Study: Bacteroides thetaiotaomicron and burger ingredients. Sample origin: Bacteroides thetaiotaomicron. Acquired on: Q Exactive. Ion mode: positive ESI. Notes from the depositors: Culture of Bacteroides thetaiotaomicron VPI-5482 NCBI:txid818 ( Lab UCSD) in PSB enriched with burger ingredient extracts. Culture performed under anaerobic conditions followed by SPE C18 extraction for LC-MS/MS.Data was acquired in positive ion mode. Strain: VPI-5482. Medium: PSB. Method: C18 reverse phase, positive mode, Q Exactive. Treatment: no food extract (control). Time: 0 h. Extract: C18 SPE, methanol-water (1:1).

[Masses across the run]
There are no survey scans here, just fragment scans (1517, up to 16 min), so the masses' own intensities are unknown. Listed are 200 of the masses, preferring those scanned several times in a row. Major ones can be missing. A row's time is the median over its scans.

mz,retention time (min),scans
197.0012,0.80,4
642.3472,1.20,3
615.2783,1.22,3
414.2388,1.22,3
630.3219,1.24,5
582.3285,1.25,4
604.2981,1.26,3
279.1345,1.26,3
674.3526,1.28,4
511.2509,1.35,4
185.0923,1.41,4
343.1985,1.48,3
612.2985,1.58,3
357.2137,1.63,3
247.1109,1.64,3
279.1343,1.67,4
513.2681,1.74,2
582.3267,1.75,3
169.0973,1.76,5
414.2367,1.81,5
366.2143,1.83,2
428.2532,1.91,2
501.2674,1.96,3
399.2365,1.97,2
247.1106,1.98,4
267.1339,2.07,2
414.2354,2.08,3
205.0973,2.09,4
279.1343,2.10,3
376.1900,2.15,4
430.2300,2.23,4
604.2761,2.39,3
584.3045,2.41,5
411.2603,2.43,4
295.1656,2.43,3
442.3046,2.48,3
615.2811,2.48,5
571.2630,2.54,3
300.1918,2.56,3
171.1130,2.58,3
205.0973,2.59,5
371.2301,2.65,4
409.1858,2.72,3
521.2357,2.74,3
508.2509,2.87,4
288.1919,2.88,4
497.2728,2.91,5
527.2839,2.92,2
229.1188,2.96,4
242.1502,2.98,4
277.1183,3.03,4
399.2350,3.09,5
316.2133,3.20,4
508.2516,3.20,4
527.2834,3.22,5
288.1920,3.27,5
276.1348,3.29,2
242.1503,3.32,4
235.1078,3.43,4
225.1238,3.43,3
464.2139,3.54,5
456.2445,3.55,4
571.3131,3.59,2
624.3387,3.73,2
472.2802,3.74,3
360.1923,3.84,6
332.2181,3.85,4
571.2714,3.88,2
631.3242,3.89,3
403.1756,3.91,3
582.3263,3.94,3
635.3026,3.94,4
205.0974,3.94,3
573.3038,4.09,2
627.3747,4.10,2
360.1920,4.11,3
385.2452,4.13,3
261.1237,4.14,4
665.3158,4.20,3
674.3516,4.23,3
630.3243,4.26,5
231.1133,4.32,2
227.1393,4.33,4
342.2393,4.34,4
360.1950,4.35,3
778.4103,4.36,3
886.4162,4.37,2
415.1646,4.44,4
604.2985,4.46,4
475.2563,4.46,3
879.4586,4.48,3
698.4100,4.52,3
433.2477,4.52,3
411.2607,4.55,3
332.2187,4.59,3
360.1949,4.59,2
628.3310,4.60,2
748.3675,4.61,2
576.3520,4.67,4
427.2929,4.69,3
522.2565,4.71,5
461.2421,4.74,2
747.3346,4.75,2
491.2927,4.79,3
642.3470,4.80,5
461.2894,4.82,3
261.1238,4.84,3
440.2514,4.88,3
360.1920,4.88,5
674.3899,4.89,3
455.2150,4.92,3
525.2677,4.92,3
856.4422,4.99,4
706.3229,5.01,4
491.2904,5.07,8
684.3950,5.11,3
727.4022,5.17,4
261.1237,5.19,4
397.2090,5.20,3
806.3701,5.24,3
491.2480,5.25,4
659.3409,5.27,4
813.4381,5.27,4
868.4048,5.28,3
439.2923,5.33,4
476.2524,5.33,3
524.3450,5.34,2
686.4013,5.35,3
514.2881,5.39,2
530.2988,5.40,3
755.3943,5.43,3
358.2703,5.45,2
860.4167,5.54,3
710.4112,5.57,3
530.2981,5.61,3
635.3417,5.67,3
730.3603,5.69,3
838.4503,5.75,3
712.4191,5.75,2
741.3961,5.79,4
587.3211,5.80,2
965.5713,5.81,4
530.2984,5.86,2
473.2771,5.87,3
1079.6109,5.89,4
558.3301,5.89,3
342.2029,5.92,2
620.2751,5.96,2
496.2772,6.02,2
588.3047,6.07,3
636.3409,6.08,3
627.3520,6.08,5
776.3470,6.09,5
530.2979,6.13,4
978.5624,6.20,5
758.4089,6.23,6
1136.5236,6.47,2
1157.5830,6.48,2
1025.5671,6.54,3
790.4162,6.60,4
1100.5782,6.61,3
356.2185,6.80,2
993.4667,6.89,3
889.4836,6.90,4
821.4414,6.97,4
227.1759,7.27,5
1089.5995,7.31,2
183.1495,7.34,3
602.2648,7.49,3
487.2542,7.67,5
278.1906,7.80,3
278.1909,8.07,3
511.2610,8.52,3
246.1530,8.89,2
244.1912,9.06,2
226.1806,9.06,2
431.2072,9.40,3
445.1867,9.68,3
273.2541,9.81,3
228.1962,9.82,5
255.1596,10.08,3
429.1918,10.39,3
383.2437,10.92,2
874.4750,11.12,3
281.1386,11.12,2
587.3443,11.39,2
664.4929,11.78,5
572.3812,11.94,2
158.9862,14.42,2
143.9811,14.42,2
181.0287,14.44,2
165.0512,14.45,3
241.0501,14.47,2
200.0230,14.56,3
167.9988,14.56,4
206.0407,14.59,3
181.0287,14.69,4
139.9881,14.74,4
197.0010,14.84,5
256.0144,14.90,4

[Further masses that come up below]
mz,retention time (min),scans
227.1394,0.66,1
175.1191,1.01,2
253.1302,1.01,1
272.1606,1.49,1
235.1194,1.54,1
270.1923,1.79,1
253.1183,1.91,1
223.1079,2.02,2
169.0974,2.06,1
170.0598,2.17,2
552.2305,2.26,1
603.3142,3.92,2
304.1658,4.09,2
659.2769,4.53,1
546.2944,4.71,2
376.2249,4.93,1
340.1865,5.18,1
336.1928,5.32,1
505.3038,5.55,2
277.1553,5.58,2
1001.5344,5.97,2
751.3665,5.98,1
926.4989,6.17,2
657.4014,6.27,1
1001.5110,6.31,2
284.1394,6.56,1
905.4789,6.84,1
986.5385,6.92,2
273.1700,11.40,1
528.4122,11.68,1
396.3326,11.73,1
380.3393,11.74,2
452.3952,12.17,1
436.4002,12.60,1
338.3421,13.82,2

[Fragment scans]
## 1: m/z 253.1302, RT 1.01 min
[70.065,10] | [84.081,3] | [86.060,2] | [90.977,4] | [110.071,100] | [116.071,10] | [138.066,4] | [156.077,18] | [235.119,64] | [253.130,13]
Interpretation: [M+H]+ of C11H16N4O3; a weak lead is Histidylproline, NC(Cc1c[nH]cn1)C(=O)N1CCCC1C(=O)O or something close to it. (p = 0.54). Likely class: Carboxylic acids and derivatives.
Peaks: m/z 253.130 C11H17N4O3+ (precursor); m/z 235.119 C11H15N4O2+ (H2O lost); m/z 156.077 C6H10N3O2+ (C5H7NO lost); m/z 116.071 C5H10NO2+; m/z 110.071 C5H8N3+; m/z 70.065 C4H8N+

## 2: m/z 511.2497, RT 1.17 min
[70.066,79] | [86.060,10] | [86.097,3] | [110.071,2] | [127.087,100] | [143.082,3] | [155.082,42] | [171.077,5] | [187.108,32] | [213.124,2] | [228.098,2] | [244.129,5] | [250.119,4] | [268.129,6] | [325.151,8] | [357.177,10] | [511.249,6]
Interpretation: [M+H]+ of C22H34N6O8; a weak lead is CC(NC(=O)C1CCCN1C(=O)CNC(=O)C1CC(O)CN1C(=O)C1CCCN1C(=O)CN)C(=O)O or something close to it. (p = 0.65).
Peaks: m/z 511.249 C22H35N6O8+ (precursor); m/z 357.177 C15H25N4O6+; m/z 325.151 C14H21N4O5+; m/z 268.129 C12H18N3O4+; m/z 250.119 C12H16N3O3+; m/z 244.129 C10H18N3O4+; m/z 187.108 C8H15N2O3+; m/z 171.077 C7H11N2O3+; m/z 155.082 C7H11N2O2+; m/z 127.087 C6H11N2O+; m/z 86.060 C4H8NO+; m/z 70.066 C4H8N+

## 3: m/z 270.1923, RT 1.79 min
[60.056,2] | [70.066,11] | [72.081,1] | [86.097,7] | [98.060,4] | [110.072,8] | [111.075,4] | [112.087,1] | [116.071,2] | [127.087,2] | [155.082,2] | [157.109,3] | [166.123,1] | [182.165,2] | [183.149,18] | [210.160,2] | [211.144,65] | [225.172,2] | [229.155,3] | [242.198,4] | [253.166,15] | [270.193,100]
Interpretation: [M+H]+ of C12H23N5O2; a weak lead is cyclo(L-Leu-Arg), CC(C)CC1NC(=O)C(CCCNC(=N)N)NC1=O or something close to it. (p = 0.50). Likely class: Carboxylic acids and derivatives.
Possible structures for C12H23N5O2 [M+H]+ (probability): cyclo(L-Leu-Arg), CC(C)CC1NC(=O)C(CCCNC(=N)N)NC1=O, p=36%; CCC(C)C1NC(=O)C(CCCNC(=N)N)NC1=O (in silico), p=8%; other, p=56%
Peaks: m/z 270.193 C12H24N5O2+ (precursor); m/z 253.166 C12H21N4O2+ (NH3 lost); m/z 242.198 C11H24N5O+ (CO lost); m/z 211.144 C11H19N2O2+ (CH5N3 lost); m/z 183.149 C10H19N2O+ (C2H5N3O lost); m/z 157.109 C6H13N4O+; m/z 110.072 C5H8N3+; m/z 98.060 C5H8NO+; m/z 86.097 C5H12N+; m/z 70.066 C4H8N+

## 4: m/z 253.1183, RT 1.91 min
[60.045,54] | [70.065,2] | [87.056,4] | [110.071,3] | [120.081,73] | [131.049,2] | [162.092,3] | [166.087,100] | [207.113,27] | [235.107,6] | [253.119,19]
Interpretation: [M+H]+ of Ser-phe (C12H16N2O4); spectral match. C(O)C(N)C(=O)NC(Cc1ccccc1)C(=O)O.
Peaks: m/z 253.119 C12H17N2O4+ (precursor); m/z 235.107 C12H15N2O3+ (H2O lost); m/z 207.113 C11H15N2O2+ (CH2O2 lost); m/z 166.087 C9H12NO2+ from *NC(Cc1ccccc1)C(=O)O; m/z 162.092 C10H12NO+ (C2H5NO3 lost); m/z 131.049 C9H7O+; m/z 120.081 C8H10N+ phenylalanine immonium; m/z 87.056 C3H7N2O+; m/z 70.065 C4H8N+; m/z 60.045 C2H6NO+

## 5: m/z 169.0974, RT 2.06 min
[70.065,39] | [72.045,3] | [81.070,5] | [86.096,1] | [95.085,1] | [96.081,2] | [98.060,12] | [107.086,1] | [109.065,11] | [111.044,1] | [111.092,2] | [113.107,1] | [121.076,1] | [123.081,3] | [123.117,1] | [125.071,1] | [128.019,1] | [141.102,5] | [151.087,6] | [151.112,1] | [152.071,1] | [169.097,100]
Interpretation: Tentatively Cyclo(-Ala-Pro), CC1N=C(O)C2CCCN2C1=O (C8H12N2O2, [M+H]+). (p = 0.70). Likely class: Carboxylic acids and derivatives.
Possible structures for C8H12N2O2 [M+H]+ (probability): Cyclo(-Ala-Pro), CC1N=C(O)C2CCCN2C1=O, p=70%; other, p=30%
Peaks: m/z 169.097 C8H13N2O2+ (precursor); m/z 151.087 C8H11N2O+ (H2O lost); m/z 141.102 C7H13N2O+ (CO lost); m/z 111.092 C6H11N2+ (C2H2O2 lost); m/z 109.065 C7H9O+ (CH4N2O lost); m/z 98.060 C5H8NO+ (C3H5NO lost); m/z 96.081 C6H10N+ (C2H3NO2 lost); m/z 81.070 C6H9+ (C2H4N2O2 lost); m/z 72.045 C3H6NO+ (C5H7NO lost); m/z 70.065 C4H8N+ (C4H5NO2 lost)

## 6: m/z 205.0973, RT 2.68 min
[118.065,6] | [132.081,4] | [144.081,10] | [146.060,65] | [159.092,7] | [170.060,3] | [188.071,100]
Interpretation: Neutral formula C11H12N2O2 ([M+H]+); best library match Tryptophan, SMILES NC(Cc1c[nH]c2ccccc12)C(=O)O. The isomer O=C(O)CNCc1c[nH]c2ccccc12 fits about as well.
Peaks: m/z 188.071 C11H10NO2+ (NH3 lost); m/z 170.060 C11H8NO+ (H2O + NH3 lost); m/z 159.092 C10H11N2+ (CH2O2 lost); m/z 146.060 C9H8NO+ (C2H5NO lost); m/z 144.081 C10H10N+ (CH3NO2 lost); m/z 132.081 C9H10N+ (C2H3NO2 lost); m/z 118.065 C8H8N+ (C3H5NO2 lost)

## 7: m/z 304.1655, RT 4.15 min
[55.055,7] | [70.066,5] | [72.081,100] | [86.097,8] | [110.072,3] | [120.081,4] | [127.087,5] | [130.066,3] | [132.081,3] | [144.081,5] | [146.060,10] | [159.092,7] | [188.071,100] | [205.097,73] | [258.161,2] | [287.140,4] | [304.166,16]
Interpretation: Level 2: Val-trp | C16H21N3O3 | [M+H]+ | CC(C)C(N)C(=O)NC(Cc1c[nH]c2ccccc12)C(=O)O. (Carboxylic acids and derivatives).
Peaks: m/z 304.166 C16H22N3O3+ (precursor); m/z 287.140 C16H19N2O3+ (NH3 lost); m/z 258.161 C15H20N3O+ (CH2O2 lost); m/z 205.097 C11H13N2O2+ from *NC(Cc1c[nH]c2ccccc12)C(=O)O; m/z 188.071 C11H10NO2+ from *C(Cc1c[nH]c2ccccc12)C(=O)O; m/z 159.092 C10H11N2+ tryptophan immonium; m/z 146.060 C9H8NO+; m/z 144.081 C10H10N+; m/z 132.081 C9H10N+ from *Cc1c[nH]c2ccccc12; m/z 130.066 C9H8N+ indolylmethyl (quinolinium); m/z 127.087 C6H11N2O+; m/z 120.081 C8H10N+; m/z 110.072 C5H8N3+; m/z 86.097 C5H12N+; m/z 72.081 C4H10N+ valine immonium; m/z 70.066 C4H8N+; m/z 55.055 C4H7+

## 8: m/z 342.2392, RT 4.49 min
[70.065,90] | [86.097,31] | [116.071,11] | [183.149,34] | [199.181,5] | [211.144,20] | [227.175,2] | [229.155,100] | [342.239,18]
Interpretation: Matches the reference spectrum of diprotin A. Formula C17H31N3O4, ion [M+H]+, structure CCC(C)C(N)C(=O)N1CCCC1C(=O)NC(C(=O)O)C(C)CC. Regioisomers cannot be ruled out by MS2. (Organic acids and derivatives / Carboxylic acids and derivatives).
Peaks: m/z 342.239 C17H32N3O4+ (precursor); m/z 229.155 C11H21N2O3+; m/z 211.144 C11H19N2O2+; m/z 183.149 C10H19N2O+; m/z 86.097 C5H12N+; m/z 70.065 C4H8N+

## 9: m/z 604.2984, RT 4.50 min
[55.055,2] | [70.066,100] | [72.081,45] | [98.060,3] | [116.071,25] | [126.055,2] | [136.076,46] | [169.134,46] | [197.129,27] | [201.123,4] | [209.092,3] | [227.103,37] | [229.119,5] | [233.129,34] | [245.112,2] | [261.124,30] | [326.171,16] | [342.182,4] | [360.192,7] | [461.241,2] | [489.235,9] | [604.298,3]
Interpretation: [M+H]+ of C29H41N5O9; a weak lead is beta-casochemotide-1, CC(C)C(NC(=O)C1CCCN1C(=O)C(N)Cc1ccc(O)cc1)C(=O)NC(CCC(=O)O)C(=O)N1CCCC1C(=O)O or something close to it. (p = 0.53). Likely class: Polypeptides.
Possible structures for C29H41N5O9 [M+H]+ (probability): beta-casochemotide-1, CC(C)C(NC(=O)C1CCCN1C(=O)C(N)Cc1ccc(O)cc1)C(=O)NC(CCC(=O)O)C(=O)N1CCCC1C(=O)O, p=50%; other, p=50%
Peaks: m/z 604.298 C29H42N5O9+ (precursor); m/z 489.235 C24H33N4O7+; m/z 360.192 C19H26N3O4+; m/z 326.171 C15H24N3O5+; m/z 261.124 C14H17N2O3+; m/z 233.129 C13H17N2O2+; m/z 229.119 C10H17N2O4+; m/z 227.103 C10H15N2O4+; m/z 201.123 C9H17N2O3+; m/z 197.129 C10H17N2O2+; m/z 169.134 C9H17N2O+; m/z 136.076 C8H10NO+; m/z 116.071 C5H10NO2+; m/z 72.081 C4H10N+; m/z 70.066 C4H8N+

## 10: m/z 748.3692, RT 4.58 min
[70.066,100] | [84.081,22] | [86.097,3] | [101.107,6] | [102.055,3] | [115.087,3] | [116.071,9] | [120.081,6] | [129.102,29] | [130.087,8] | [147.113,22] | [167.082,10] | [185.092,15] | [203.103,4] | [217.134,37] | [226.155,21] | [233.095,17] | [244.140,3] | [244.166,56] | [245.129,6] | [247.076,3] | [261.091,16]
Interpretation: Likely CSCCC(NC(=O)C(N)CCC(=O)O)C(=O)N1CCCC1C(=O)NC(Cc1ccccc1)C(=O)N1CCCC1C(=O)NC(CCCCN)C(=O)O or a close isomer (C35H53N7O9S, [M+H]+). (p = 0.78). Likely class: Polypeptides.
Peaks: m/z 245.129 C14H17N2O2+; m/z 244.166 C11H22N3O3+; m/z 233.095 C9H17N2O3S+; m/z 226.155 C11H20N3O2+; m/z 217.134 C13H17N2O+; m/z 203.103 C8H15N2O4+; m/z 185.092 C8H13N2O3+; m/z 167.082 C8H11N2O2+; m/z 147.113 C6H15N2O2+; m/z 130.087 C6H12NO2+; m/z 129.102 C6H13N2O+; m/z 120.081 C8H10N+; m/z 116.071 C5H10NO2+; m/z 101.107 C5H13N2+; m/z 84.081 C5H10N+; m/z 70.066 C4H8N+

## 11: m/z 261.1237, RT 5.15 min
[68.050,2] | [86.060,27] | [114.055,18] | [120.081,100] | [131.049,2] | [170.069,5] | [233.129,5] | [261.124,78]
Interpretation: Tentative: cyclo(Phe-4-Hyp) (C14H16N2O3, [M+H]+), O=C1NC(Cc2ccccc2)C(=O)N2CC(O)CC12, or a close isomer. Alternative with the same formula: cyclo(-L-Phe-D-6-Hyp) (O=C1C(Cc2ccccc2)NC(=O)C2(O)CCCN12). (Organic acids and derivatives / Carboxylic acids and derivatives).
Peaks: m/z 261.124 C14H17N2O3+ (precursor); m/z 233.129 C13H17N2O2+ (CO lost); m/z 131.049 C9H7O+; m/z 120.081 C8H10N+; m/z 114.055 C5H8NO2+

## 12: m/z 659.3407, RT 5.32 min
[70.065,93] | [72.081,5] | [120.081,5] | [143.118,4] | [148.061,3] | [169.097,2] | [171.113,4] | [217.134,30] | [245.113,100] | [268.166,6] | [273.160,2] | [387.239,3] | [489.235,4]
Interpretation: Likely CC(NC(=O)C(N)C(C)C)C(=O)N1CCCC1C(=O)NC(Cc1ccccc1)C(=O)N1CCCC1C(=O)NC(CCC(=O)O)C(=O)O or a close isomer (C32H46N6O9, [M+H]+). (p = 0.74). Likely class: Carboxylic acids and derivatives.
Peaks: m/z 268.166 C13H22N3O3+; m/z 245.113 C10H17N2O5+; m/z 217.134 C13H17N2O+; m/z 171.113 C8H15N2O2+; m/z 120.081 C8H10N+; m/z 72.081 C4H10N+; m/z 70.065 C4H8N+

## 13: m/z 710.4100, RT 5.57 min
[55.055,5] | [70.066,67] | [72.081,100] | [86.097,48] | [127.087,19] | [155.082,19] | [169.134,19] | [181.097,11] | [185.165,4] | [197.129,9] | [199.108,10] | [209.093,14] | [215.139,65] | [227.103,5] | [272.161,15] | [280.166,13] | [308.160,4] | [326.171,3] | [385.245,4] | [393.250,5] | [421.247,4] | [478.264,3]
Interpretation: Likely CC(C)CC(NC(=O)C(NC(=O)C1CCCN1C(=O)C(N)CCC(=O)O)C(C)C)C(=O)NCC(=O)N1CCCC1C(=O)NC(C(=O)O)C(C)C or a close isomer (C33H55N7O10, [M+H]+). (p = 0.74).
Peaks: m/z 308.160 C15H22N3O4+; m/z 280.166 C14H22N3O3+; m/z 272.161 C12H22N3O4+; m/z 227.103 C10H15N2O4+; m/z 215.139 C10H19N2O3+; m/z 209.093 C10H13N2O3+; m/z 199.108 C9H15N2O3+; m/z 197.129 C10H17N2O2+; m/z 181.097 C9H13N2O2+; m/z 169.134 C9H17N2O+; m/z 155.082 C7H11N2O2+; m/z 127.087 C6H11N2O+; m/z 86.097 C5H12N+; m/z 72.081 C4H10N+; m/z 70.066 C4H8N+; m/z 55.055 C4H7+

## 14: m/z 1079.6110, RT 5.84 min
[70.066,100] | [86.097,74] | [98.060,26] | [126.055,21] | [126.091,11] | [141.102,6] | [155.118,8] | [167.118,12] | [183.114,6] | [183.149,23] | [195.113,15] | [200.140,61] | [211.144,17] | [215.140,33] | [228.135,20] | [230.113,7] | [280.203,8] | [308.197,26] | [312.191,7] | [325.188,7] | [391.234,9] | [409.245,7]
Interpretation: [M+H]+ of C49H82N12O15; a weak lead is CCC(C)C(NC(=O)C(N)CC(N)=O)C(=O)N1CCCC1C(=O)N1CCCC1C(=O)NC(CC(C)C)C(=O)NC(C(=O)NC(CCC(N)=O)C(=O)NC(C(=O)N1CCCC1C(=O)NC(C(=O)O)C(C)C)C(C)O)C(C)O or something close to it. (p = 0.52).
Possible structures for C49H82N12O15 [M+H]+ (probability): CCC(C)C(NC(=O)C(N)CC(N)=O)C(=O)N1CCCC1C(=O)N1CCCC1C(=O)NC(CC(C)C)C(=O)NC(C(=O)NC(CCC(N)=O)C(=O)NC(C(=O)N1CCCC1C(=O)NC(C(=O)O)C(C)C)C(C)O)C(C)O, p=25%; other, p=75%
Peaks: m/z 312.191 C15H26N3O4+; m/z 308.197 C16H26N3O3+; m/z 280.203 C15H26N3O2+; m/z 228.135 C10H18N3O3+; m/z 215.140 C10H19N2O3+; m/z 211.144 C11H19N2O2+; m/z 200.140 C9H18N3O2+; m/z 195.113 C10H15N2O2+; m/z 183.149 C10H19N2O+; m/z 183.114 C9H15N2O2+; m/z 167.118 C9H15N2O+; m/z 155.118 C8H15N2O+; m/z 141.102 C7H13N2O+; m/z 126.091 C7H12NO+; m/z 126.055 C6H8NO2+; m/z 98.060 C5H8NO+; m/z 86.097 C5H12N+; m/z 70.066 C4H8N+

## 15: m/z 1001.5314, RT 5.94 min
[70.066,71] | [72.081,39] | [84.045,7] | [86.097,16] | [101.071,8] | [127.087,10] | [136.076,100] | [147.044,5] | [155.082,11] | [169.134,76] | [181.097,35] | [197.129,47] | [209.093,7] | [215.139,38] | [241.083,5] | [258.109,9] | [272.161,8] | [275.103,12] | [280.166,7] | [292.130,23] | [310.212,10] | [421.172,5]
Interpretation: Likely CC(C)CC(NC(=O)C(NC(=O)C1CCCN1C(=O)C(CCC(=O)O)NC(=O)C(CCC(N)=O)NC(=O)C(N)Cc1ccc(O)cc1)C(C)C)C(=O)NCC(=O)N1CCCC1C(=O)NC(C(=O)O)C(C)C or a close isomer (C47H72N10O14, [M+H]+). (p = 0.74). Likely class: Carboxylic acids and derivatives.
Peaks: m/z 310.212 C16H28N3O3+; m/z 292.130 C14H18N3O4+; m/z 280.166 C14H22N3O3+; m/z 275.103 C14H15N2O4+; m/z 272.161 C12H22N3O4+; m/z 258.109 C10H16N3O5+; m/z 215.139 C10H19N2O3+; m/z 209.093 C10H13N2O3+; m/z 197.129 C10H17N2O2+; m/z 181.097 C9H13N2O2+; m/z 169.134 C9H17N2O+; m/z 155.082 C7H11N2O2+; m/z 147.044 C9H7O2+; m/z 136.076 C8H10NO+; m/z 127.087 C6H11N2O+; m/z 101.071 C4H9N2O+; m/z 86.097 C5H12N+; m/z 84.045 C4H6NO+; m/z 72.081 C4H10N+; m/z 70.066 C4H8N+

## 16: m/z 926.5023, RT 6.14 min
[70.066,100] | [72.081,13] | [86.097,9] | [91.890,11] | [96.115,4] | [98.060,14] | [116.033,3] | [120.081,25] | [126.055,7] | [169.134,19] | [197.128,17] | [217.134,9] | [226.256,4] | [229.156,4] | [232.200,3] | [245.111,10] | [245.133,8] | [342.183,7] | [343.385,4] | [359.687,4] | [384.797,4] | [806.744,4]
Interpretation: [M+H]+ of C45H67N9O12; a weak lead is CCC(C)C(NC(=O)C(Cc1ccccc1)NC(=O)C1CCCN1C(=O)C1CCCN1C(=O)C(N)C(C)C)C(=O)NC(CCC(N)=O)C(=O)N1CCCC1C(=O)NC(CCC(=O)O)C(=O)O or something close to it. (p = 0.52).
Possible structures for C45H67N9O12 [M+H]+ (probability): CCC(C)C(NC(=O)C(Cc1ccccc1)NC(=O)C1CCCN1C(=O)C1CCCN1C(=O)C(N)C(C)C)C(=O)NC(CCC(N)=O)C(=O)N1CCCC1C(=O)NC(CCC(=O)O)C(=O)O, p=15%; CC(C)CC(NC(=O)C(Cc1ccccc1)NC(=O)C1CCCN1C(=O)C1CCCN1C(=O)C(N)C(C)C)C(=O)NC(CCC(N)=O)C(=O)N1CCCC1C(=O)NC(CCC(=O)O)C(=O)O (in silico), p=4%; other, p=81%
Peaks: m/z 229.156 C11H21N2O3+; m/z 217.134 C13H17N2O+; m/z 197.128 C10H17N2O2+; m/z 169.134 C9H17N2O+; m/z 126.055 C6H8NO2+; m/z 120.081 C8H10N+; m/z 98.060 C5H8NO+; m/z 86.097 C5H12N+; m/z 72.081 C4H10N+; m/z 70.066 C4H8N+

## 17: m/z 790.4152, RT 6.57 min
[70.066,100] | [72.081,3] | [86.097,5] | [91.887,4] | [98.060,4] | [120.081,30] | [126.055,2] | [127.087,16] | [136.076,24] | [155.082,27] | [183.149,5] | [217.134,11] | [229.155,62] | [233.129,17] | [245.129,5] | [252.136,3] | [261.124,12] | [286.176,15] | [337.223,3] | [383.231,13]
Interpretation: [M+H]+ of C41H55N7O9; a weak lead is CCC(C)C(NC(=O)C1CCCN1C(=O)CNC(=O)C1CCCN1C(=O)C(Cc1ccccc1)NC(=O)C1CCCN1C(=O)C(N)Cc1ccc(O)cc1)C(=O)O or something close to it. (p = 0.70).
Peaks: m/z 286.176 C13H24N3O4+; m/z 261.124 C14H17N2O3+; m/z 245.129 C14H17N2O2+; m/z 233.129 C13H17N2O2+; m/z 229.155 C11H21N2O3+; m/z 217.134 C13H17N2O+; m/z 183.149 C10H19N2O+; m/z 155.082 C7H11N2O2+; m/z 136.076 C8H10NO+; m/z 127.087 C6H11N2O+; m/z 120.081 C8H10N+; m/z 86.097 C5H12N+; m/z 70.066 C4H8N+

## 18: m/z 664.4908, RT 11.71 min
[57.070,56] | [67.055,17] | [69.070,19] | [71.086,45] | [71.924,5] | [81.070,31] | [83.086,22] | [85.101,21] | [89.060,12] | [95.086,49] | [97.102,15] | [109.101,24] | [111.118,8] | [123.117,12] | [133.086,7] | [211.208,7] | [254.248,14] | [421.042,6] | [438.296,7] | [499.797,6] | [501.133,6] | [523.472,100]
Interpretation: Fragments are those of a phosphatidylethanolamine. Mass fits PE 30:0, C35H70NO8P, as [M+H]+.
Peaks: m/z 523.472 C33H63O4+; m/z 254.248 C16H32NO+; m/z 123.117 C9H15+; m/z 111.118 C8H15+; m/z 109.101 C8H13+; m/z 97.102 C7H13+; m/z 95.086 C7H11+; m/z 85.101 C6H13+; m/z 83.086 C6H11+; m/z 81.070 C6H9+; m/z 71.086 C5H11+; m/z 69.070 C5H9+; m/z 67.055 C5H7+; m/z 57.070 C4H9+

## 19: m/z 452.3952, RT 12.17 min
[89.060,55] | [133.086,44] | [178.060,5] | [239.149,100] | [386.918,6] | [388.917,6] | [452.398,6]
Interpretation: Likely CCCCCCCCCCCCCCOCCOCCOCCOCCOCCO or a close isomer (C24H50O6, [M+NH4]+). (p = 0.73). Likely class: Organooxygen compounds.
Peaks: m/z 452.398 C24H54NO6+ (precursor); m/z 239.149 C10H23O6+

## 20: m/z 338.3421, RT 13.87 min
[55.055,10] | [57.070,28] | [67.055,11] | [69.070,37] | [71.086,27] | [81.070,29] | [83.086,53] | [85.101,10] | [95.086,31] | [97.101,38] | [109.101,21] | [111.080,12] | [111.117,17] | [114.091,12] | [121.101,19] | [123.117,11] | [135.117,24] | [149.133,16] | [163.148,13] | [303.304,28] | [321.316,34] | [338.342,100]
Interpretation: C22H43NO, seen as [M+H]+: FA 22:1 amide. (fatty acid amide).
Peaks: m/z 338.342 C22H44NO+ (precursor); m/z 321.316 C22H41O+ (NH3 lost); m/z 303.304 C22H39+ (H2O + NH3 lost); m/z 163.148 C12H19+; m/z 149.133 C11H17+; m/z 135.117 C10H15+; m/z 123.117 C9H15+; m/z 121.101 C9H13+; m/z 114.091 C6H12NO+; m/z 111.117 C8H15+; m/z 111.080 C7H11O+; m/z 109.101 C8H13+; m/z 97.101 C7H13+; m/z 95.086 C7H11+; m/z 85.101 C6H13+; m/z 83.086 C6H11+; m/z 81.070 C6H9+; m/z 71.086 C5H11+; m/z 69.070 C5H9+; m/z 67.055 C5H7+; m/z 57.070 C4H9+; m/z 55.055 C4H7+

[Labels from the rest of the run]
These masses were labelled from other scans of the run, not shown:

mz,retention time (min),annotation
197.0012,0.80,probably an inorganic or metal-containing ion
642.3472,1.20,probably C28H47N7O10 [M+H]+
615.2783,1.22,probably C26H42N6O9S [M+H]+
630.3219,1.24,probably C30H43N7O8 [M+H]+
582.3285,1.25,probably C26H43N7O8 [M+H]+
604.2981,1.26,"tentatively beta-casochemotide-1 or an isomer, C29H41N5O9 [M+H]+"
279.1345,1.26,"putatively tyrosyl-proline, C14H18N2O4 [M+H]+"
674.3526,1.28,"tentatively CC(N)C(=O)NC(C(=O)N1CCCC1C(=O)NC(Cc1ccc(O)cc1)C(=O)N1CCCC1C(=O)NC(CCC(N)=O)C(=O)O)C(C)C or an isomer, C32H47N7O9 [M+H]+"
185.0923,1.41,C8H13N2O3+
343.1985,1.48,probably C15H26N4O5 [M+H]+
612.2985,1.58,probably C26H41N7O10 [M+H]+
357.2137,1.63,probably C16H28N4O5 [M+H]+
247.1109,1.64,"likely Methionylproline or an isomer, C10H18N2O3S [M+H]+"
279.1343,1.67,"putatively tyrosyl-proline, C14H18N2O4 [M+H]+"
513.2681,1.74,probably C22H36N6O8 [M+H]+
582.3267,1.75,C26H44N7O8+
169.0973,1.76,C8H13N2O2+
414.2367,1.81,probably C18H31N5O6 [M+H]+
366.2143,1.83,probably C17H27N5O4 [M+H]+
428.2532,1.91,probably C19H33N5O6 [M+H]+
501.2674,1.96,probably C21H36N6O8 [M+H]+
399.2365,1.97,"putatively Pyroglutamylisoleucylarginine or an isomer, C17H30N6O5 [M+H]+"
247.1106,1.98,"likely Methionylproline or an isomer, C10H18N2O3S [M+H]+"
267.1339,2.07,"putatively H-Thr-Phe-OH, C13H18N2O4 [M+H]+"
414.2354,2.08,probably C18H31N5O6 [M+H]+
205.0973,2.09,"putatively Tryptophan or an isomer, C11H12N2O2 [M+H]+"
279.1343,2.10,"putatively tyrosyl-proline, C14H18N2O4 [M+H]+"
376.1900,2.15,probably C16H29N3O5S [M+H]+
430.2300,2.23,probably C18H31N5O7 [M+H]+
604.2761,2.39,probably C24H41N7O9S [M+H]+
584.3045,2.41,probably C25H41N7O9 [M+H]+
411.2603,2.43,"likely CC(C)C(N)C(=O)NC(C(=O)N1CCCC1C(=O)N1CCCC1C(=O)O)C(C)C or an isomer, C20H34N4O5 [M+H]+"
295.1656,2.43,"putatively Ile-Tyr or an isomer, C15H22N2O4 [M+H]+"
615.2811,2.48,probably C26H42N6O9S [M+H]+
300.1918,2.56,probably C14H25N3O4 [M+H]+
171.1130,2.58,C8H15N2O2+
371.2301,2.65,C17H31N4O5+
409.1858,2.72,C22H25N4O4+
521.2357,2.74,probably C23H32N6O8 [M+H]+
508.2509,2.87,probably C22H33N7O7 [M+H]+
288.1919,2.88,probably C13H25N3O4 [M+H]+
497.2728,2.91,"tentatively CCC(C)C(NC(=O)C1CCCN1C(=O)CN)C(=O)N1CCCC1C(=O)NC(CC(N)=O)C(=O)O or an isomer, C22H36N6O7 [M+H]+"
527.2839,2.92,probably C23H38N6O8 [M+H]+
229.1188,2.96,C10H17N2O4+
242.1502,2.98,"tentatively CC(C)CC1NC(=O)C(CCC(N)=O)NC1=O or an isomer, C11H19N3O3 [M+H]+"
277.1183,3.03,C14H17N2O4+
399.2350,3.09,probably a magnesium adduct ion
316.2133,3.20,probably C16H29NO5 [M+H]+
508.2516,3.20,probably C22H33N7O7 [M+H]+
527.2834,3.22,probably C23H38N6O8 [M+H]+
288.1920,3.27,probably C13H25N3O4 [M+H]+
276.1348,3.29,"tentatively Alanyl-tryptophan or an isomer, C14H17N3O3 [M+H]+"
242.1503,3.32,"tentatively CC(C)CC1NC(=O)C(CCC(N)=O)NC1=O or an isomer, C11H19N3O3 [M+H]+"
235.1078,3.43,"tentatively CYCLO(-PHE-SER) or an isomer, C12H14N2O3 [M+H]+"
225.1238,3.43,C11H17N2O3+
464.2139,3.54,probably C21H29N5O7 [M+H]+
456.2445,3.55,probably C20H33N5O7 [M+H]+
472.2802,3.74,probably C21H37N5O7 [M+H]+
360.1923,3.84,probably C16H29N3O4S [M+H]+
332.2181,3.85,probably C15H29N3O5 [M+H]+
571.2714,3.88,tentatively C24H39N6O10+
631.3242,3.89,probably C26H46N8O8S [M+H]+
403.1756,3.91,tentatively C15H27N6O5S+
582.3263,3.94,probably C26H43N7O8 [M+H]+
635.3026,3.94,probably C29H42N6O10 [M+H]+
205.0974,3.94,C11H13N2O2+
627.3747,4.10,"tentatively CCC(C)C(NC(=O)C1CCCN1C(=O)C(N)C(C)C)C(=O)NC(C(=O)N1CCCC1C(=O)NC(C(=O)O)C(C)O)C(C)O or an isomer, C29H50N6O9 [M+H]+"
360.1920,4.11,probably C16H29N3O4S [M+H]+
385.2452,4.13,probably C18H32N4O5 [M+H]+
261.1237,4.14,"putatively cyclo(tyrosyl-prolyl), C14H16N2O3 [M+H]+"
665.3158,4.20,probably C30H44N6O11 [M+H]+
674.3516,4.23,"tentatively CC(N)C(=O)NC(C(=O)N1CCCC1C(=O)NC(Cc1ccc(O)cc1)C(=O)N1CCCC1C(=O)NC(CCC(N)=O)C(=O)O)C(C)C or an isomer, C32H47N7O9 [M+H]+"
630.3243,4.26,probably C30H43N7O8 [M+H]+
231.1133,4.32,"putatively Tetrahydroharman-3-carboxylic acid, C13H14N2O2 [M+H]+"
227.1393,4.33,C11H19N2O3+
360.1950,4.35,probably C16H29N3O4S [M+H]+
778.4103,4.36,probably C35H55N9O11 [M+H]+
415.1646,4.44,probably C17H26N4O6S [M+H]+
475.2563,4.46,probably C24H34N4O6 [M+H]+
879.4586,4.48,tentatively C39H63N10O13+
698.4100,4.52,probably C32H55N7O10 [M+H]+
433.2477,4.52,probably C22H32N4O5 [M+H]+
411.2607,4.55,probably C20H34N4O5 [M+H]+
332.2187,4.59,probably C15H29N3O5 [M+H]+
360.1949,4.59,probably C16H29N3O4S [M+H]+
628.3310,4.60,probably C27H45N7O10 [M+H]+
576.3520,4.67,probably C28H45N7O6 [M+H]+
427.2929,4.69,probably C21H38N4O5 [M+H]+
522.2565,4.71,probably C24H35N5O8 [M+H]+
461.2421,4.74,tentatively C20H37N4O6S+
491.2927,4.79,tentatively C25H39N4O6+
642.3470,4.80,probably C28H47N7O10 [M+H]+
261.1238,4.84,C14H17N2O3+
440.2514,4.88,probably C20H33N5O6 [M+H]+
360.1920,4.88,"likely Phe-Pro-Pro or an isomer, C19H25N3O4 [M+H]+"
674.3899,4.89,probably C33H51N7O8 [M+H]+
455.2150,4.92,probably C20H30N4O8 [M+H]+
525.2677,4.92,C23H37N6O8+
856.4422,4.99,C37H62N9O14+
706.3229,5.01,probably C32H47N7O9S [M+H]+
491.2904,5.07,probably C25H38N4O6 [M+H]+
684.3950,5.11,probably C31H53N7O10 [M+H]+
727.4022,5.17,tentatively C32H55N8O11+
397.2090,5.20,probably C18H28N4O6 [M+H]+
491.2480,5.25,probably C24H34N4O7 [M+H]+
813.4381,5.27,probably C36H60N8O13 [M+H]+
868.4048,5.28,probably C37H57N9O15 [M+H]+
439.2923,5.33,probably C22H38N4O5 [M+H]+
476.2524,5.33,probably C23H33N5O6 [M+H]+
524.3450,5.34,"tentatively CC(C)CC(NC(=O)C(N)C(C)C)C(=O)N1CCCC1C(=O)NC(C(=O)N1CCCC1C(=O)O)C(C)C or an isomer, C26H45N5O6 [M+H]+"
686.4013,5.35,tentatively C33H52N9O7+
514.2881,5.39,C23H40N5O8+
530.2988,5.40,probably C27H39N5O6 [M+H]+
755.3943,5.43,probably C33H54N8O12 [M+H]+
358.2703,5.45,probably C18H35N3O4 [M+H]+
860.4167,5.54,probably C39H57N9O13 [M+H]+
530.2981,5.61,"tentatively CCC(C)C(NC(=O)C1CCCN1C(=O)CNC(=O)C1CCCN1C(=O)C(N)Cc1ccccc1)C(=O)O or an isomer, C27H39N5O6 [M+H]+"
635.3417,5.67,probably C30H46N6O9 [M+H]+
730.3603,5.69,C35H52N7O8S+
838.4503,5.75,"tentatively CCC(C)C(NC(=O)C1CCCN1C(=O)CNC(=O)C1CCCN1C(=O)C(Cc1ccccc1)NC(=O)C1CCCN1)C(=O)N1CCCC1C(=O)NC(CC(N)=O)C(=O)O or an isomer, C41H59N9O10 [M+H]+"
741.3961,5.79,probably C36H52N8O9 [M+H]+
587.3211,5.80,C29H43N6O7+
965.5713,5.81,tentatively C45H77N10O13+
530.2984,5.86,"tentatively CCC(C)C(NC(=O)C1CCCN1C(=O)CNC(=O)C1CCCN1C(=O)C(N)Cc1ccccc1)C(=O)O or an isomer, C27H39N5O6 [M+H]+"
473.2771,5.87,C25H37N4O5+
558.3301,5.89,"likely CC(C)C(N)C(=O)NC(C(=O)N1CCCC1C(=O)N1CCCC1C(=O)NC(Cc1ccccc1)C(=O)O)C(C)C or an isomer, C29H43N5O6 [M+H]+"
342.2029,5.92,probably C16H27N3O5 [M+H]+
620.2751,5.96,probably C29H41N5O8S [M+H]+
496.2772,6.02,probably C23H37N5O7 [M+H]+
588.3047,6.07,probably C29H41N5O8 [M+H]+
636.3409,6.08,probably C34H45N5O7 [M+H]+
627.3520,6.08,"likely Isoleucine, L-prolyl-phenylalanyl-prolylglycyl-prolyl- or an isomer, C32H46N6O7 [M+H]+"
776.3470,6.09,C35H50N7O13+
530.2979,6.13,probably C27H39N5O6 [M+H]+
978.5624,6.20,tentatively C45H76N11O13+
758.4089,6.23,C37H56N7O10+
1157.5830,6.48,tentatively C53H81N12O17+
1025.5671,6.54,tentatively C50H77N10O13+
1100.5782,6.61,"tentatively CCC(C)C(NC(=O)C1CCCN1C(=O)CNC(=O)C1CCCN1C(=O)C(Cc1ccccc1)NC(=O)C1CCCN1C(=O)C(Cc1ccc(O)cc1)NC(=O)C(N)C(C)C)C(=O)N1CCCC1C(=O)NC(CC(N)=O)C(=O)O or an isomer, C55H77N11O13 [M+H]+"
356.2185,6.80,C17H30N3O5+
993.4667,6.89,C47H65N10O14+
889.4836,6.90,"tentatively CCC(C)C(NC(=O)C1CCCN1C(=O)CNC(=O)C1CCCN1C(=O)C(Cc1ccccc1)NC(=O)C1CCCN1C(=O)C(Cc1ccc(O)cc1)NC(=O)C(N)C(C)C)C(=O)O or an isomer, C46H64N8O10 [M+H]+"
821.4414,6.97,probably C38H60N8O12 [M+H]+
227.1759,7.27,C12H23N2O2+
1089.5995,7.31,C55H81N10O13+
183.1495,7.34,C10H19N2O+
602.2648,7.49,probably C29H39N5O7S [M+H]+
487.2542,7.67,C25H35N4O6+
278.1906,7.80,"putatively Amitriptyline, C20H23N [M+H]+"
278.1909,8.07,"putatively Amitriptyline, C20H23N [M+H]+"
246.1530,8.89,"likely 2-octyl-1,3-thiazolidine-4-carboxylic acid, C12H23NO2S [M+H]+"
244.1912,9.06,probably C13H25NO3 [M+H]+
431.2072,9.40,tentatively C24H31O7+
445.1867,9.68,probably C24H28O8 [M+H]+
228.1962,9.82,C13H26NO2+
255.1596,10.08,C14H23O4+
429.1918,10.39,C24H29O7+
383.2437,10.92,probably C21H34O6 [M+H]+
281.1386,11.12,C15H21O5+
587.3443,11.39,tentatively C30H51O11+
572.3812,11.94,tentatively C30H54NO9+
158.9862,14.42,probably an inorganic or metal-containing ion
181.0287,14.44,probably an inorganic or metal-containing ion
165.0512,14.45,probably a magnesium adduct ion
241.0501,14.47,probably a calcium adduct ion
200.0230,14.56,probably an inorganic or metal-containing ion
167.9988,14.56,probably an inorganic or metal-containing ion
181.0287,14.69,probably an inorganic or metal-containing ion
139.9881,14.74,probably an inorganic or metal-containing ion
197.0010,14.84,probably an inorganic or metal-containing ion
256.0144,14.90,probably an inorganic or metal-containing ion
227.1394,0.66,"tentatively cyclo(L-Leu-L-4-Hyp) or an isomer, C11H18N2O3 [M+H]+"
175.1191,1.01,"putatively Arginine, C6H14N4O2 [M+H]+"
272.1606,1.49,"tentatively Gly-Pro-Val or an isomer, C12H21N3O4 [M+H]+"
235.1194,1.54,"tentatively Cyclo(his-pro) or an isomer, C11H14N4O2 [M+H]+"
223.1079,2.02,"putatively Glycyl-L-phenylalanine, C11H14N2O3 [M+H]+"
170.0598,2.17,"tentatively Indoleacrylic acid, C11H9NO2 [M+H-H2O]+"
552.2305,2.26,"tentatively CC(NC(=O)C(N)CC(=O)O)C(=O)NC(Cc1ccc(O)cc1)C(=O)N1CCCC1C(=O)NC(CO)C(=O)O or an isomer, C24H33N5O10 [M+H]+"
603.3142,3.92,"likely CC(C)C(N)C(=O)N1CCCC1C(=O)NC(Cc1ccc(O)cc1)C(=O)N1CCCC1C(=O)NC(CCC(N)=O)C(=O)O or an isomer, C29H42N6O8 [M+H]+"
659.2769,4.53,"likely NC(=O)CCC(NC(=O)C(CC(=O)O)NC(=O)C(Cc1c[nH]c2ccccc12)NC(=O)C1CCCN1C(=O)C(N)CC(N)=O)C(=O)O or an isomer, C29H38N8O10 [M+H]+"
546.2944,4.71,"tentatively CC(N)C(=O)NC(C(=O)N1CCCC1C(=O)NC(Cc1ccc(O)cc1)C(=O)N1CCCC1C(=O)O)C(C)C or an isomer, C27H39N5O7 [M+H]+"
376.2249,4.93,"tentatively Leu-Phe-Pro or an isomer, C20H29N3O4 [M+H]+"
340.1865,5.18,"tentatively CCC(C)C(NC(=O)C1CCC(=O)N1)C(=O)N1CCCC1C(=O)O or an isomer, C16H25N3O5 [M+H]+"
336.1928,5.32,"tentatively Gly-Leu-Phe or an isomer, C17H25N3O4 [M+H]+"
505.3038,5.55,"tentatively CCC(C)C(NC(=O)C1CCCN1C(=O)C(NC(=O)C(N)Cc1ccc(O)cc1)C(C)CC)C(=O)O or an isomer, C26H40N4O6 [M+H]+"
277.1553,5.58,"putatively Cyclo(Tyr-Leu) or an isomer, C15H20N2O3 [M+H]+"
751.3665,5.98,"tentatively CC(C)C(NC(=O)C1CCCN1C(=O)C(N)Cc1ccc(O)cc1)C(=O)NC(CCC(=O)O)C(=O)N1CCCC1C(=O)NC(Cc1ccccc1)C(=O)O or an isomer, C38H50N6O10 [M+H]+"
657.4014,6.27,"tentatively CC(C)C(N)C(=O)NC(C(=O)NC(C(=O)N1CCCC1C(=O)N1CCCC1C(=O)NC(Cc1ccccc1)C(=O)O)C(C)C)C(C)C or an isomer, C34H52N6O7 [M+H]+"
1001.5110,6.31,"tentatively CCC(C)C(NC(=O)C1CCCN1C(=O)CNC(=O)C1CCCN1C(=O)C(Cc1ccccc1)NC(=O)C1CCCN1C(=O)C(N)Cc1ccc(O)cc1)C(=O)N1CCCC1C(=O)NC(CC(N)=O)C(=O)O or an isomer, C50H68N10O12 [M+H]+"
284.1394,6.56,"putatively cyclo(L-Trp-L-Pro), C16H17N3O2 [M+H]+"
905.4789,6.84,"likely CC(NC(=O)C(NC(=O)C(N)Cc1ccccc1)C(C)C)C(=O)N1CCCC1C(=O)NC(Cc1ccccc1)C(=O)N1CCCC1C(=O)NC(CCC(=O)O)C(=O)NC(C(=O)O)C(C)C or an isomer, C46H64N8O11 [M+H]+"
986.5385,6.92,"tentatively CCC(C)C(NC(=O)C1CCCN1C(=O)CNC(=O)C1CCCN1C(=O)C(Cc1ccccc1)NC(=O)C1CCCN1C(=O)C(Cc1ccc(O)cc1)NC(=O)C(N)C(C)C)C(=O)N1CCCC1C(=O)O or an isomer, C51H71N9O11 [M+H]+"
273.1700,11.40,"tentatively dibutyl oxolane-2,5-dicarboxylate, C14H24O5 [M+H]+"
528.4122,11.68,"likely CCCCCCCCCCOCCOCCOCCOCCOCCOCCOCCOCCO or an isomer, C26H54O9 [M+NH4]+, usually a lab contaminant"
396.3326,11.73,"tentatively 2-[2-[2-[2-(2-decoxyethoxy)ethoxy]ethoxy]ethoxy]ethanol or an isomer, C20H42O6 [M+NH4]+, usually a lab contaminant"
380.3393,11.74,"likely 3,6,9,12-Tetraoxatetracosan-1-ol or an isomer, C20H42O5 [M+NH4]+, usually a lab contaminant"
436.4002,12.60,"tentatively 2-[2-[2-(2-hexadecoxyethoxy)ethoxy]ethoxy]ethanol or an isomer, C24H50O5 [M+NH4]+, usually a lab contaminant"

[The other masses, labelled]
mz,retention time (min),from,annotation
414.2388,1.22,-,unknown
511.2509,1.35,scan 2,"tentatively CC(NC(=O)C1CCCN1C(=O)CNC(=O)C1CC(O)CN1C(=O)C1CCCN1C(=O)CN)C(=O)O or an isomer, C22H34N6O8 [M+H]+"
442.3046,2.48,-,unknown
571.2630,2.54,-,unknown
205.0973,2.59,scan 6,"putatively Tryptophan or an isomer, C11H12N2O2 [M+H]+"
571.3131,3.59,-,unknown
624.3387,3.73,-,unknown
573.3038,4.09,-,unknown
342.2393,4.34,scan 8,"putatively diprotin A or an isomer, C17H31N3O4 [M+H]+"
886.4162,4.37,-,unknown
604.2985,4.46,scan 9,"tentatively beta-casochemotide-1 or an isomer, C29H41N5O9 [M+H]+"
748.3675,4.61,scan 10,"likely CSCCC(NC(=O)C(N)CCC(=O)O)C(=O)N1CCCC1C(=O)NC(Cc1ccccc1)C(=O)N1CCCC1C(=O)NC(CCCCN)C(=O)O or an isomer, C35H53N7O9S [M+H]+"
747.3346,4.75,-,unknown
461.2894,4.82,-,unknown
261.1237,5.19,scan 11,"tentatively cyclo(Phe-4-Hyp) or an isomer, C14H16N2O3 [M+H]+"
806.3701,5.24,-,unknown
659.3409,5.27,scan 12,"likely CC(NC(=O)C(N)C(C)C)C(=O)N1CCCC1C(=O)NC(Cc1ccccc1)C(=O)N1CCCC1C(=O)NC(CCC(=O)O)C(=O)O or an isomer, C32H46N6O9 [M+H]+"
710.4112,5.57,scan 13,"likely CC(C)CC(NC(=O)C(NC(=O)C1CCCN1C(=O)C(N)CCC(=O)O)C(C)C)C(=O)NCC(=O)N1CCCC1C(=O)NC(C(=O)O)C(C)C or an isomer, C33H55N7O10 [M+H]+"
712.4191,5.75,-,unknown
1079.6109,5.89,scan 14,"tentatively CCC(C)C(NC(=O)C(N)CC(N)=O)C(=O)N1CCCC1C(=O)N1CCCC1C(=O)NC(CC(C)C)C(=O)NC(C(=O)NC(CCC(N)=O)C(=O)NC(C(=O)N1CCCC1C(=O)NC(C(=O)O)C(C)C)C(C)O)C(C)O or an isomer, C49H82N12O15 [M+H]+"
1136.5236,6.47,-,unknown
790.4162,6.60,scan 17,"tentatively CCC(C)C(NC(=O)C1CCCN1C(=O)CNC(=O)C1CCCN1C(=O)C(Cc1ccccc1)NC(=O)C1CCCN1C(=O)C(N)Cc1ccc(O)cc1)C(=O)O or an isomer, C41H55N7O9 [M+H]+"
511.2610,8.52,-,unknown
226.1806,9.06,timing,probably [M+H-H2O]+ of the molecule that gives 244.1912 (C13H25NO3)
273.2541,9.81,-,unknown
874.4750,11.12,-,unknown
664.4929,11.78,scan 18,"PE 30:0, C35H70NO8P [M+H]+"
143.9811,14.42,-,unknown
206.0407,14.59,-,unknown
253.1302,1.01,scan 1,"tentatively Histidylproline or an isomer, C11H16N4O3 [M+H]+"
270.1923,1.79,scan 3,"tentatively cyclo(L-Leu-Arg) or an isomer, C12H23N5O2 [M+H]+"
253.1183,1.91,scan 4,"putatively Ser-phe, C12H16N2O4 [M+H]+"
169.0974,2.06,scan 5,"tentatively Cyclo(-Ala-Pro), C8H12N2O2 [M+H]+"
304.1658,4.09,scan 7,"putatively Val-trp, C16H21N3O3 [M+H]+"
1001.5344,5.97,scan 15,"likely CC(C)CC(NC(=O)C(NC(=O)C1CCCN1C(=O)C(CCC(=O)O)NC(=O)C(CCC(N)=O)NC(=O)C(N)Cc1ccc(O)cc1)C(C)C)C(=O)NCC(=O)N1CCCC1C(=O)NC(C(=O)O)C(C)C or an isomer, C47H72N10O14 [M+H]+"
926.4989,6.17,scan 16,"tentatively CCC(C)C(NC(=O)C(Cc1ccccc1)NC(=O)C1CCCN1C(=O)C1CCCN1C(=O)C(N)C(C)C)C(=O)NC(CCC(N)=O)C(=O)N1CCCC1C(=O)NC(CCC(=O)O)C(=O)O or an isomer, C45H67N9O12 [M+H]+"
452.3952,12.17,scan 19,"likely CCCCCCCCCCCCCCOCCOCCOCCOCCOCCO or an isomer, C24H50O6 [M+NH4]+, usually a lab contaminant"
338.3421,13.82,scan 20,"putatively FA 22:1 amide, C22H43NO [M+H]+, usually a lab contaminant"

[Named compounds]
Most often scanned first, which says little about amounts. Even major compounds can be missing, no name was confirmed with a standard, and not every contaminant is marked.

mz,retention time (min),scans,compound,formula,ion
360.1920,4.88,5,likely Phe-Pro-Pro or an isomer,C19H25N3O4,[M+H]+
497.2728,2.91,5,tentatively CCC(C)C(NC(=O)C1CCCN1C(=O)CN)C(=O)N1CCCC1C(=O)NC(CC(N)=O)C(=O)O or an isomer,C22H36N6O7,[M+H]+
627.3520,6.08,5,"likely Isoleucine, L-prolyl-phenylalanyl-prolylglycyl-prolyl- or an isomer",C32H46N6O7,[M+H]+
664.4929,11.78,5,PE 30:0,C35H70NO8P,[M+H]+
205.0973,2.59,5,putatively Tryptophan or an isomer,C11H12N2O2,[M+H]+
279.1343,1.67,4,putatively tyrosyl-proline,C14H18N2O4,[M+H]+
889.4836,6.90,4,tentatively CCC(C)C(NC(=O)C1CCCN1C(=O)CNC(=O)C1CCCN1C(=O)C(Cc1ccccc1)NC(=O)C1CCCN1C(=O)C(Cc1ccc(O)cc1)NC(=O)C(N)C(C)C)C(=O)O or an isomer,C46H64N8O10,[M+H]+
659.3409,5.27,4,likely CC(NC(=O)C(N)C(C)C)C(=O)N1CCCC1C(=O)NC(Cc1ccccc1)C(=O)N1CCCC1C(=O)NC(CCC(=O)O)C(=O)O or an isomer,C32H46N6O9,[M+H]+
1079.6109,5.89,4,tentatively CCC(C)C(NC(=O)C(N)CC(N)=O)C(=O)N1CCCC1C(=O)N1CCCC1C(=O)NC(CC(C)C)C(=O)NC(C(=O)NC(CCC(N)=O)C(=O)NC(C(=O)N1CCCC1C(=O)NC(C(=O)O)C(C)C)C(C)O)C(C)O or an isomer,C49H82N12O15,[M+H]+
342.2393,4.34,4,putatively diprotin A or an isomer,C17H31N3O4,[M+H]+
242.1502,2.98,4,tentatively CC(C)CC1NC(=O)C(CCC(N)=O)NC1=O or an isomer,C11H19N3O3,[M+H]+
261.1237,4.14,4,putatively cyclo(tyrosyl-prolyl),C14H16N2O3,[M+H]+
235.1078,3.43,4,tentatively CYCLO(-PHE-SER) or an isomer,C12H14N2O3,[M+H]+
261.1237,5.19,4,tentatively cyclo(Phe-4-Hyp) or an isomer,C14H16N2O3,[M+H]+
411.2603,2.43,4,likely CC(C)C(N)C(=O)NC(C(=O)N1CCCC1C(=O)N1CCCC1C(=O)O)C(C)C or an isomer,C20H34N4O5,[M+H]+
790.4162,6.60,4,tentatively CCC(C)C(NC(=O)C1CCCN1C(=O)CNC(=O)C1CCCN1C(=O)C(Cc1ccccc1)NC(=O)C1CCCN1C(=O)C(N)Cc1ccc(O)cc1)C(=O)O or an isomer,C41H55N7O9,[M+H]+
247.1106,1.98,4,likely Methionylproline or an isomer,C10H18N2O3S,[M+H]+
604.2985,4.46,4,tentatively beta-casochemotide-1 or an isomer,C29H41N5O9,[M+H]+
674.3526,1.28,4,tentatively CC(N)C(=O)NC(C(=O)N1CCCC1C(=O)NC(Cc1ccc(O)cc1)C(=O)N1CCCC1C(=O)NC(CCC(N)=O)C(=O)O)C(C)C or an isomer,C32H47N7O9,[M+H]+
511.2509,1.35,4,tentatively CC(NC(=O)C1CCCN1C(=O)CNC(=O)C1CC(O)CN1C(=O)C1CCCN1C(=O)CN)C(=O)O or an isomer,C22H34N6O8,[M+H]+
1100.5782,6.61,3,tentatively CCC(C)C(NC(=O)C1CCCN1C(=O)CNC(=O)C1CCCN1C(=O)C(Cc1ccccc1)NC(=O)C1CCCN1C(=O)C(Cc1ccc(O)cc1)NC(=O)C(N)C(C)C)C(=O)N1CCCC1C(=O)NC(CC(N)=O)C(=O)O or an isomer,C55H77N11O13,[M+H]+
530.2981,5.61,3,tentatively CCC(C)C(NC(=O)C1CCCN1C(=O)CNC(=O)C1CCCN1C(=O)C(N)Cc1ccccc1)C(=O)O or an isomer,C27H39N5O6,[M+H]+
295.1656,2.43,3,putatively Ile-Tyr or an isomer,C15H22N2O4,[M+H]+
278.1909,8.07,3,putatively Amitriptyline,C20H23N,[M+H]+
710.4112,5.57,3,likely CC(C)CC(NC(=O)C(NC(=O)C1CCCN1C(=O)C(N)CCC(=O)O)C(C)C)C(=O)NCC(=O)N1CCCC1C(=O)NC(C(=O)O)C(C)C or an isomer,C33H55N7O10,[M+H]+
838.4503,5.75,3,tentatively CCC(C)C(NC(=O)C1CCCN1C(=O)CNC(=O)C1CCCN1C(=O)C(Cc1ccccc1)NC(=O)C1CCCN1)C(=O)N1CCCC1C(=O)NC(CC(N)=O)C(=O)O or an isomer,C41H59N9O10,[M+H]+
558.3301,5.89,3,likely CC(C)C(N)C(=O)NC(C(=O)N1CCCC1C(=O)N1CCCC1C(=O)NC(Cc1ccccc1)C(=O)O)C(C)C or an isomer,C29H43N5O6,[M+H]+
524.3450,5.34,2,tentatively CC(C)CC(NC(=O)C(N)C(C)C)C(=O)N1CCCC1C(=O)NC(C(=O)N1CCCC1C(=O)O)C(C)C or an isomer,C26H45N5O6,[M+H]+
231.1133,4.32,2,putatively Tetrahydroharman-3-carboxylic acid,C13H14N2O2,[M+H]+
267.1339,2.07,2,putatively H-Thr-Phe-OH,C13H18N2O4,[M+H]+
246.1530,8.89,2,"likely 2-octyl-1,3-thiazolidine-4-carboxylic acid",C12H23NO2S,[M+H]+
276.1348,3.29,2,tentatively Alanyl-tryptophan or an isomer,C14H17N3O3,[M+H]+
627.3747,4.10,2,tentatively CCC(C)C(NC(=O)C1CCCN1C(=O)C(N)C(C)C)C(=O)NC(C(=O)N1CCCC1C(=O)NC(C(=O)O)C(C)O)C(C)O or an isomer,C29H50N6O9,[M+H]+
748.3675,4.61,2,likely CSCCC(NC(=O)C(N)CCC(=O)O)C(=O)N1CCCC1C(=O)NC(Cc1ccccc1)C(=O)N1CCCC1C(=O)NC(CCCCN)C(=O)O or an isomer,C35H53N7O9S,[M+H]+
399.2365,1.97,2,putatively Pyroglutamylisoleucylarginine or an isomer,C17H30N6O5,[M+H]+
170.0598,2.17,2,tentatively Indoleacrylic acid,C11H9NO2,[M+H-H2O]+
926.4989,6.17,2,tentatively CCC(C)C(NC(=O)C(Cc1ccccc1)NC(=O)C1CCCN1C(=O)C1CCCN1C(=O)C(N)C(C)C)C(=O)NC(CCC(N)=O)C(=O)N1CCCC1C(=O)NC(CCC(=O)O)C(=O)O or an isomer,C45H67N9O12,[M+H]+
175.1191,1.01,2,putatively Arginine,C6H14N4O2,[M+H]+
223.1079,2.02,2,putatively Glycyl-L-phenylalanine,C11H14N2O3,[M+H]+
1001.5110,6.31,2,tentatively CCC(C)C(NC(=O)C1CCCN1C(=O)CNC(=O)C1CCCN1C(=O)C(Cc1ccccc1)NC(=O)C1CCCN1C(=O)C(N)Cc1ccc(O)cc1)C(=O)N1CCCC1C(=O)NC(CC(N)=O)C(=O)O or an isomer,C50H68N10O12,[M+H]+
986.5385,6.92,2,tentatively CCC(C)C(NC(=O)C1CCCN1C(=O)CNC(=O)C1CCCN1C(=O)C(Cc1ccccc1)NC(=O)C1CCCN1C(=O)C(Cc1ccc(O)cc1)NC(=O)C(N)C(C)C)C(=O)N1CCCC1C(=O)O or an isomer,C51H71N9O11,[M+H]+
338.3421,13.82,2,"putatively FA 22:1 amide, usually a lab contaminant",C22H43NO,[M+H]+
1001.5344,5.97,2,likely CC(C)CC(NC(=O)C(NC(=O)C1CCCN1C(=O)C(CCC(=O)O)NC(=O)C(CCC(N)=O)NC(=O)C(N)Cc1ccc(O)cc1)C(C)C)C(=O)NCC(=O)N1CCCC1C(=O)NC(C(=O)O)C(C)C or an isomer,C47H72N10O14,[M+H]+
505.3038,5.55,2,tentatively CCC(C)C(NC(=O)C1CCCN1C(=O)C(NC(=O)C(N)Cc1ccc(O)cc1)C(C)CC)C(=O)O or an isomer,C26H40N4O6,[M+H]+
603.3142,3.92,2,likely CC(C)C(N)C(=O)N1CCCC1C(=O)NC(Cc1ccc(O)cc1)C(=O)N1CCCC1C(=O)NC(CCC(N)=O)C(=O)O or an isomer,C29H42N6O8,[M+H]+
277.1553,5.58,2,putatively Cyclo(Tyr-Leu) or an isomer,C15H20N2O3,[M+H]+
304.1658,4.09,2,putatively Val-trp,C16H21N3O3,[M+H]+
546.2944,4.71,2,tentatively CC(N)C(=O)NC(C(=O)N1CCCC1C(=O)NC(Cc1ccc(O)cc1)C(=O)N1CCCC1C(=O)O)C(C)C or an isomer,C27H39N5O7,[M+H]+
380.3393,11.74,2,"likely 3,6,9,12-Tetraoxatetracosan-1-ol or an isomer, usually a lab contaminant",C20H42O5,[M+NH4]+
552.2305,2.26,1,tentatively CC(NC(=O)C(N)CC(=O)O)C(=O)NC(Cc1ccc(O)cc1)C(=O)N1CCCC1C(=O)NC(CO)C(=O)O or an isomer,C24H33N5O10,[M+H]+
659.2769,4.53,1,likely NC(=O)CCC(NC(=O)C(CC(=O)O)NC(=O)C(Cc1c[nH]c2ccccc12)NC(=O)C1CCCN1C(=O)C(N)CC(N)=O)C(=O)O or an isomer,C29H38N8O10,[M+H]+
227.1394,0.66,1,tentatively cyclo(L-Leu-L-4-Hyp) or an isomer,C11H18N2O3,[M+H]+
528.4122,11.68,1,"likely CCCCCCCCCCOCCOCCOCCOCCOCCOCCOCCOCCO or an isomer, usually a lab contaminant",C26H54O9,[M+NH4]+
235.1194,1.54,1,tentatively Cyclo(his-pro) or an isomer,C11H14N4O2,[M+H]+
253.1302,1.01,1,tentatively Histidylproline or an isomer,C11H16N4O3,[M+H]+
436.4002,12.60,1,"tentatively 2-[2-[2-(2-hexadecoxyethoxy)ethoxy]ethoxy]ethanol or an isomer, usually a lab contaminant",C24H50O5,[M+NH4]+
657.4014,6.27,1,tentatively CC(C)C(N)C(=O)NC(C(=O)NC(C(=O)N1CCCC1C(=O)N1CCCC1C(=O)NC(Cc1ccccc1)C(=O)O)C(C)C)C(C)C or an isomer,C34H52N6O7,[M+H]+
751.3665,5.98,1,tentatively CC(C)C(NC(=O)C1CCCN1C(=O)C(N)Cc1ccc(O)cc1)C(=O)NC(CCC(=O)O)C(=O)N1CCCC1C(=O)NC(Cc1ccccc1)C(=O)O or an isomer,C38H50N6O10,[M+H]+
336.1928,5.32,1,tentatively Gly-Leu-Phe or an isomer,C17H25N3O4,[M+H]+
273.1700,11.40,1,"tentatively dibutyl oxolane-2,5-dicarboxylate",C14H24O5,[M+H]+
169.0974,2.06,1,tentatively Cyclo(-Ala-Pro),C8H12N2O2,[M+H]+
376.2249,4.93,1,tentatively Leu-Phe-Pro or an isomer,C20H29N3O4,[M+H]+
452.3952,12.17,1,"likely CCCCCCCCCCCCCCOCCOCCOCCOCCOCCO or an isomer, usually a lab contaminant",C24H50O6,[M+NH4]+
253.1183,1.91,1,putatively Ser-phe,C12H16N2O4,[M+H]+
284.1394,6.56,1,putatively cyclo(L-Trp-L-Pro),C16H17N3O2,[M+H]+
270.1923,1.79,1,tentatively cyclo(L-Leu-Arg) or an isomer,C12H23N5O2,[M+H]+
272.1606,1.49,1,tentatively Gly-Pro-Val or an isomer,C12H21N3O4,[M+H]+
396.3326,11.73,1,"tentatively 2-[2-[2-[2-(2-decoxyethoxy)ethoxy]ethoxy]ethoxy]ethanol or an isomer, usually a lab contaminant",C20H42O6,[M+NH4]+
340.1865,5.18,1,tentatively CCC(C)C(NC(=O)C1CCC(=O)N1)C(=O)N1CCCC1C(=O)O or an isomer,C16H25N3O5,[M+H]+
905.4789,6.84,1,likely CC(NC(=O)C(NC(=O)C(N)Cc1ccccc1)C(C)C)C(=O)N1CCCC1C(=O)NC(Cc1ccccc1)C(=O)N1CCCC1C(=O)NC(CCC(=O)O)C(=O)NC(C(=O)O)C(C)C or an isomer,C46H64N8O11,[M+H]+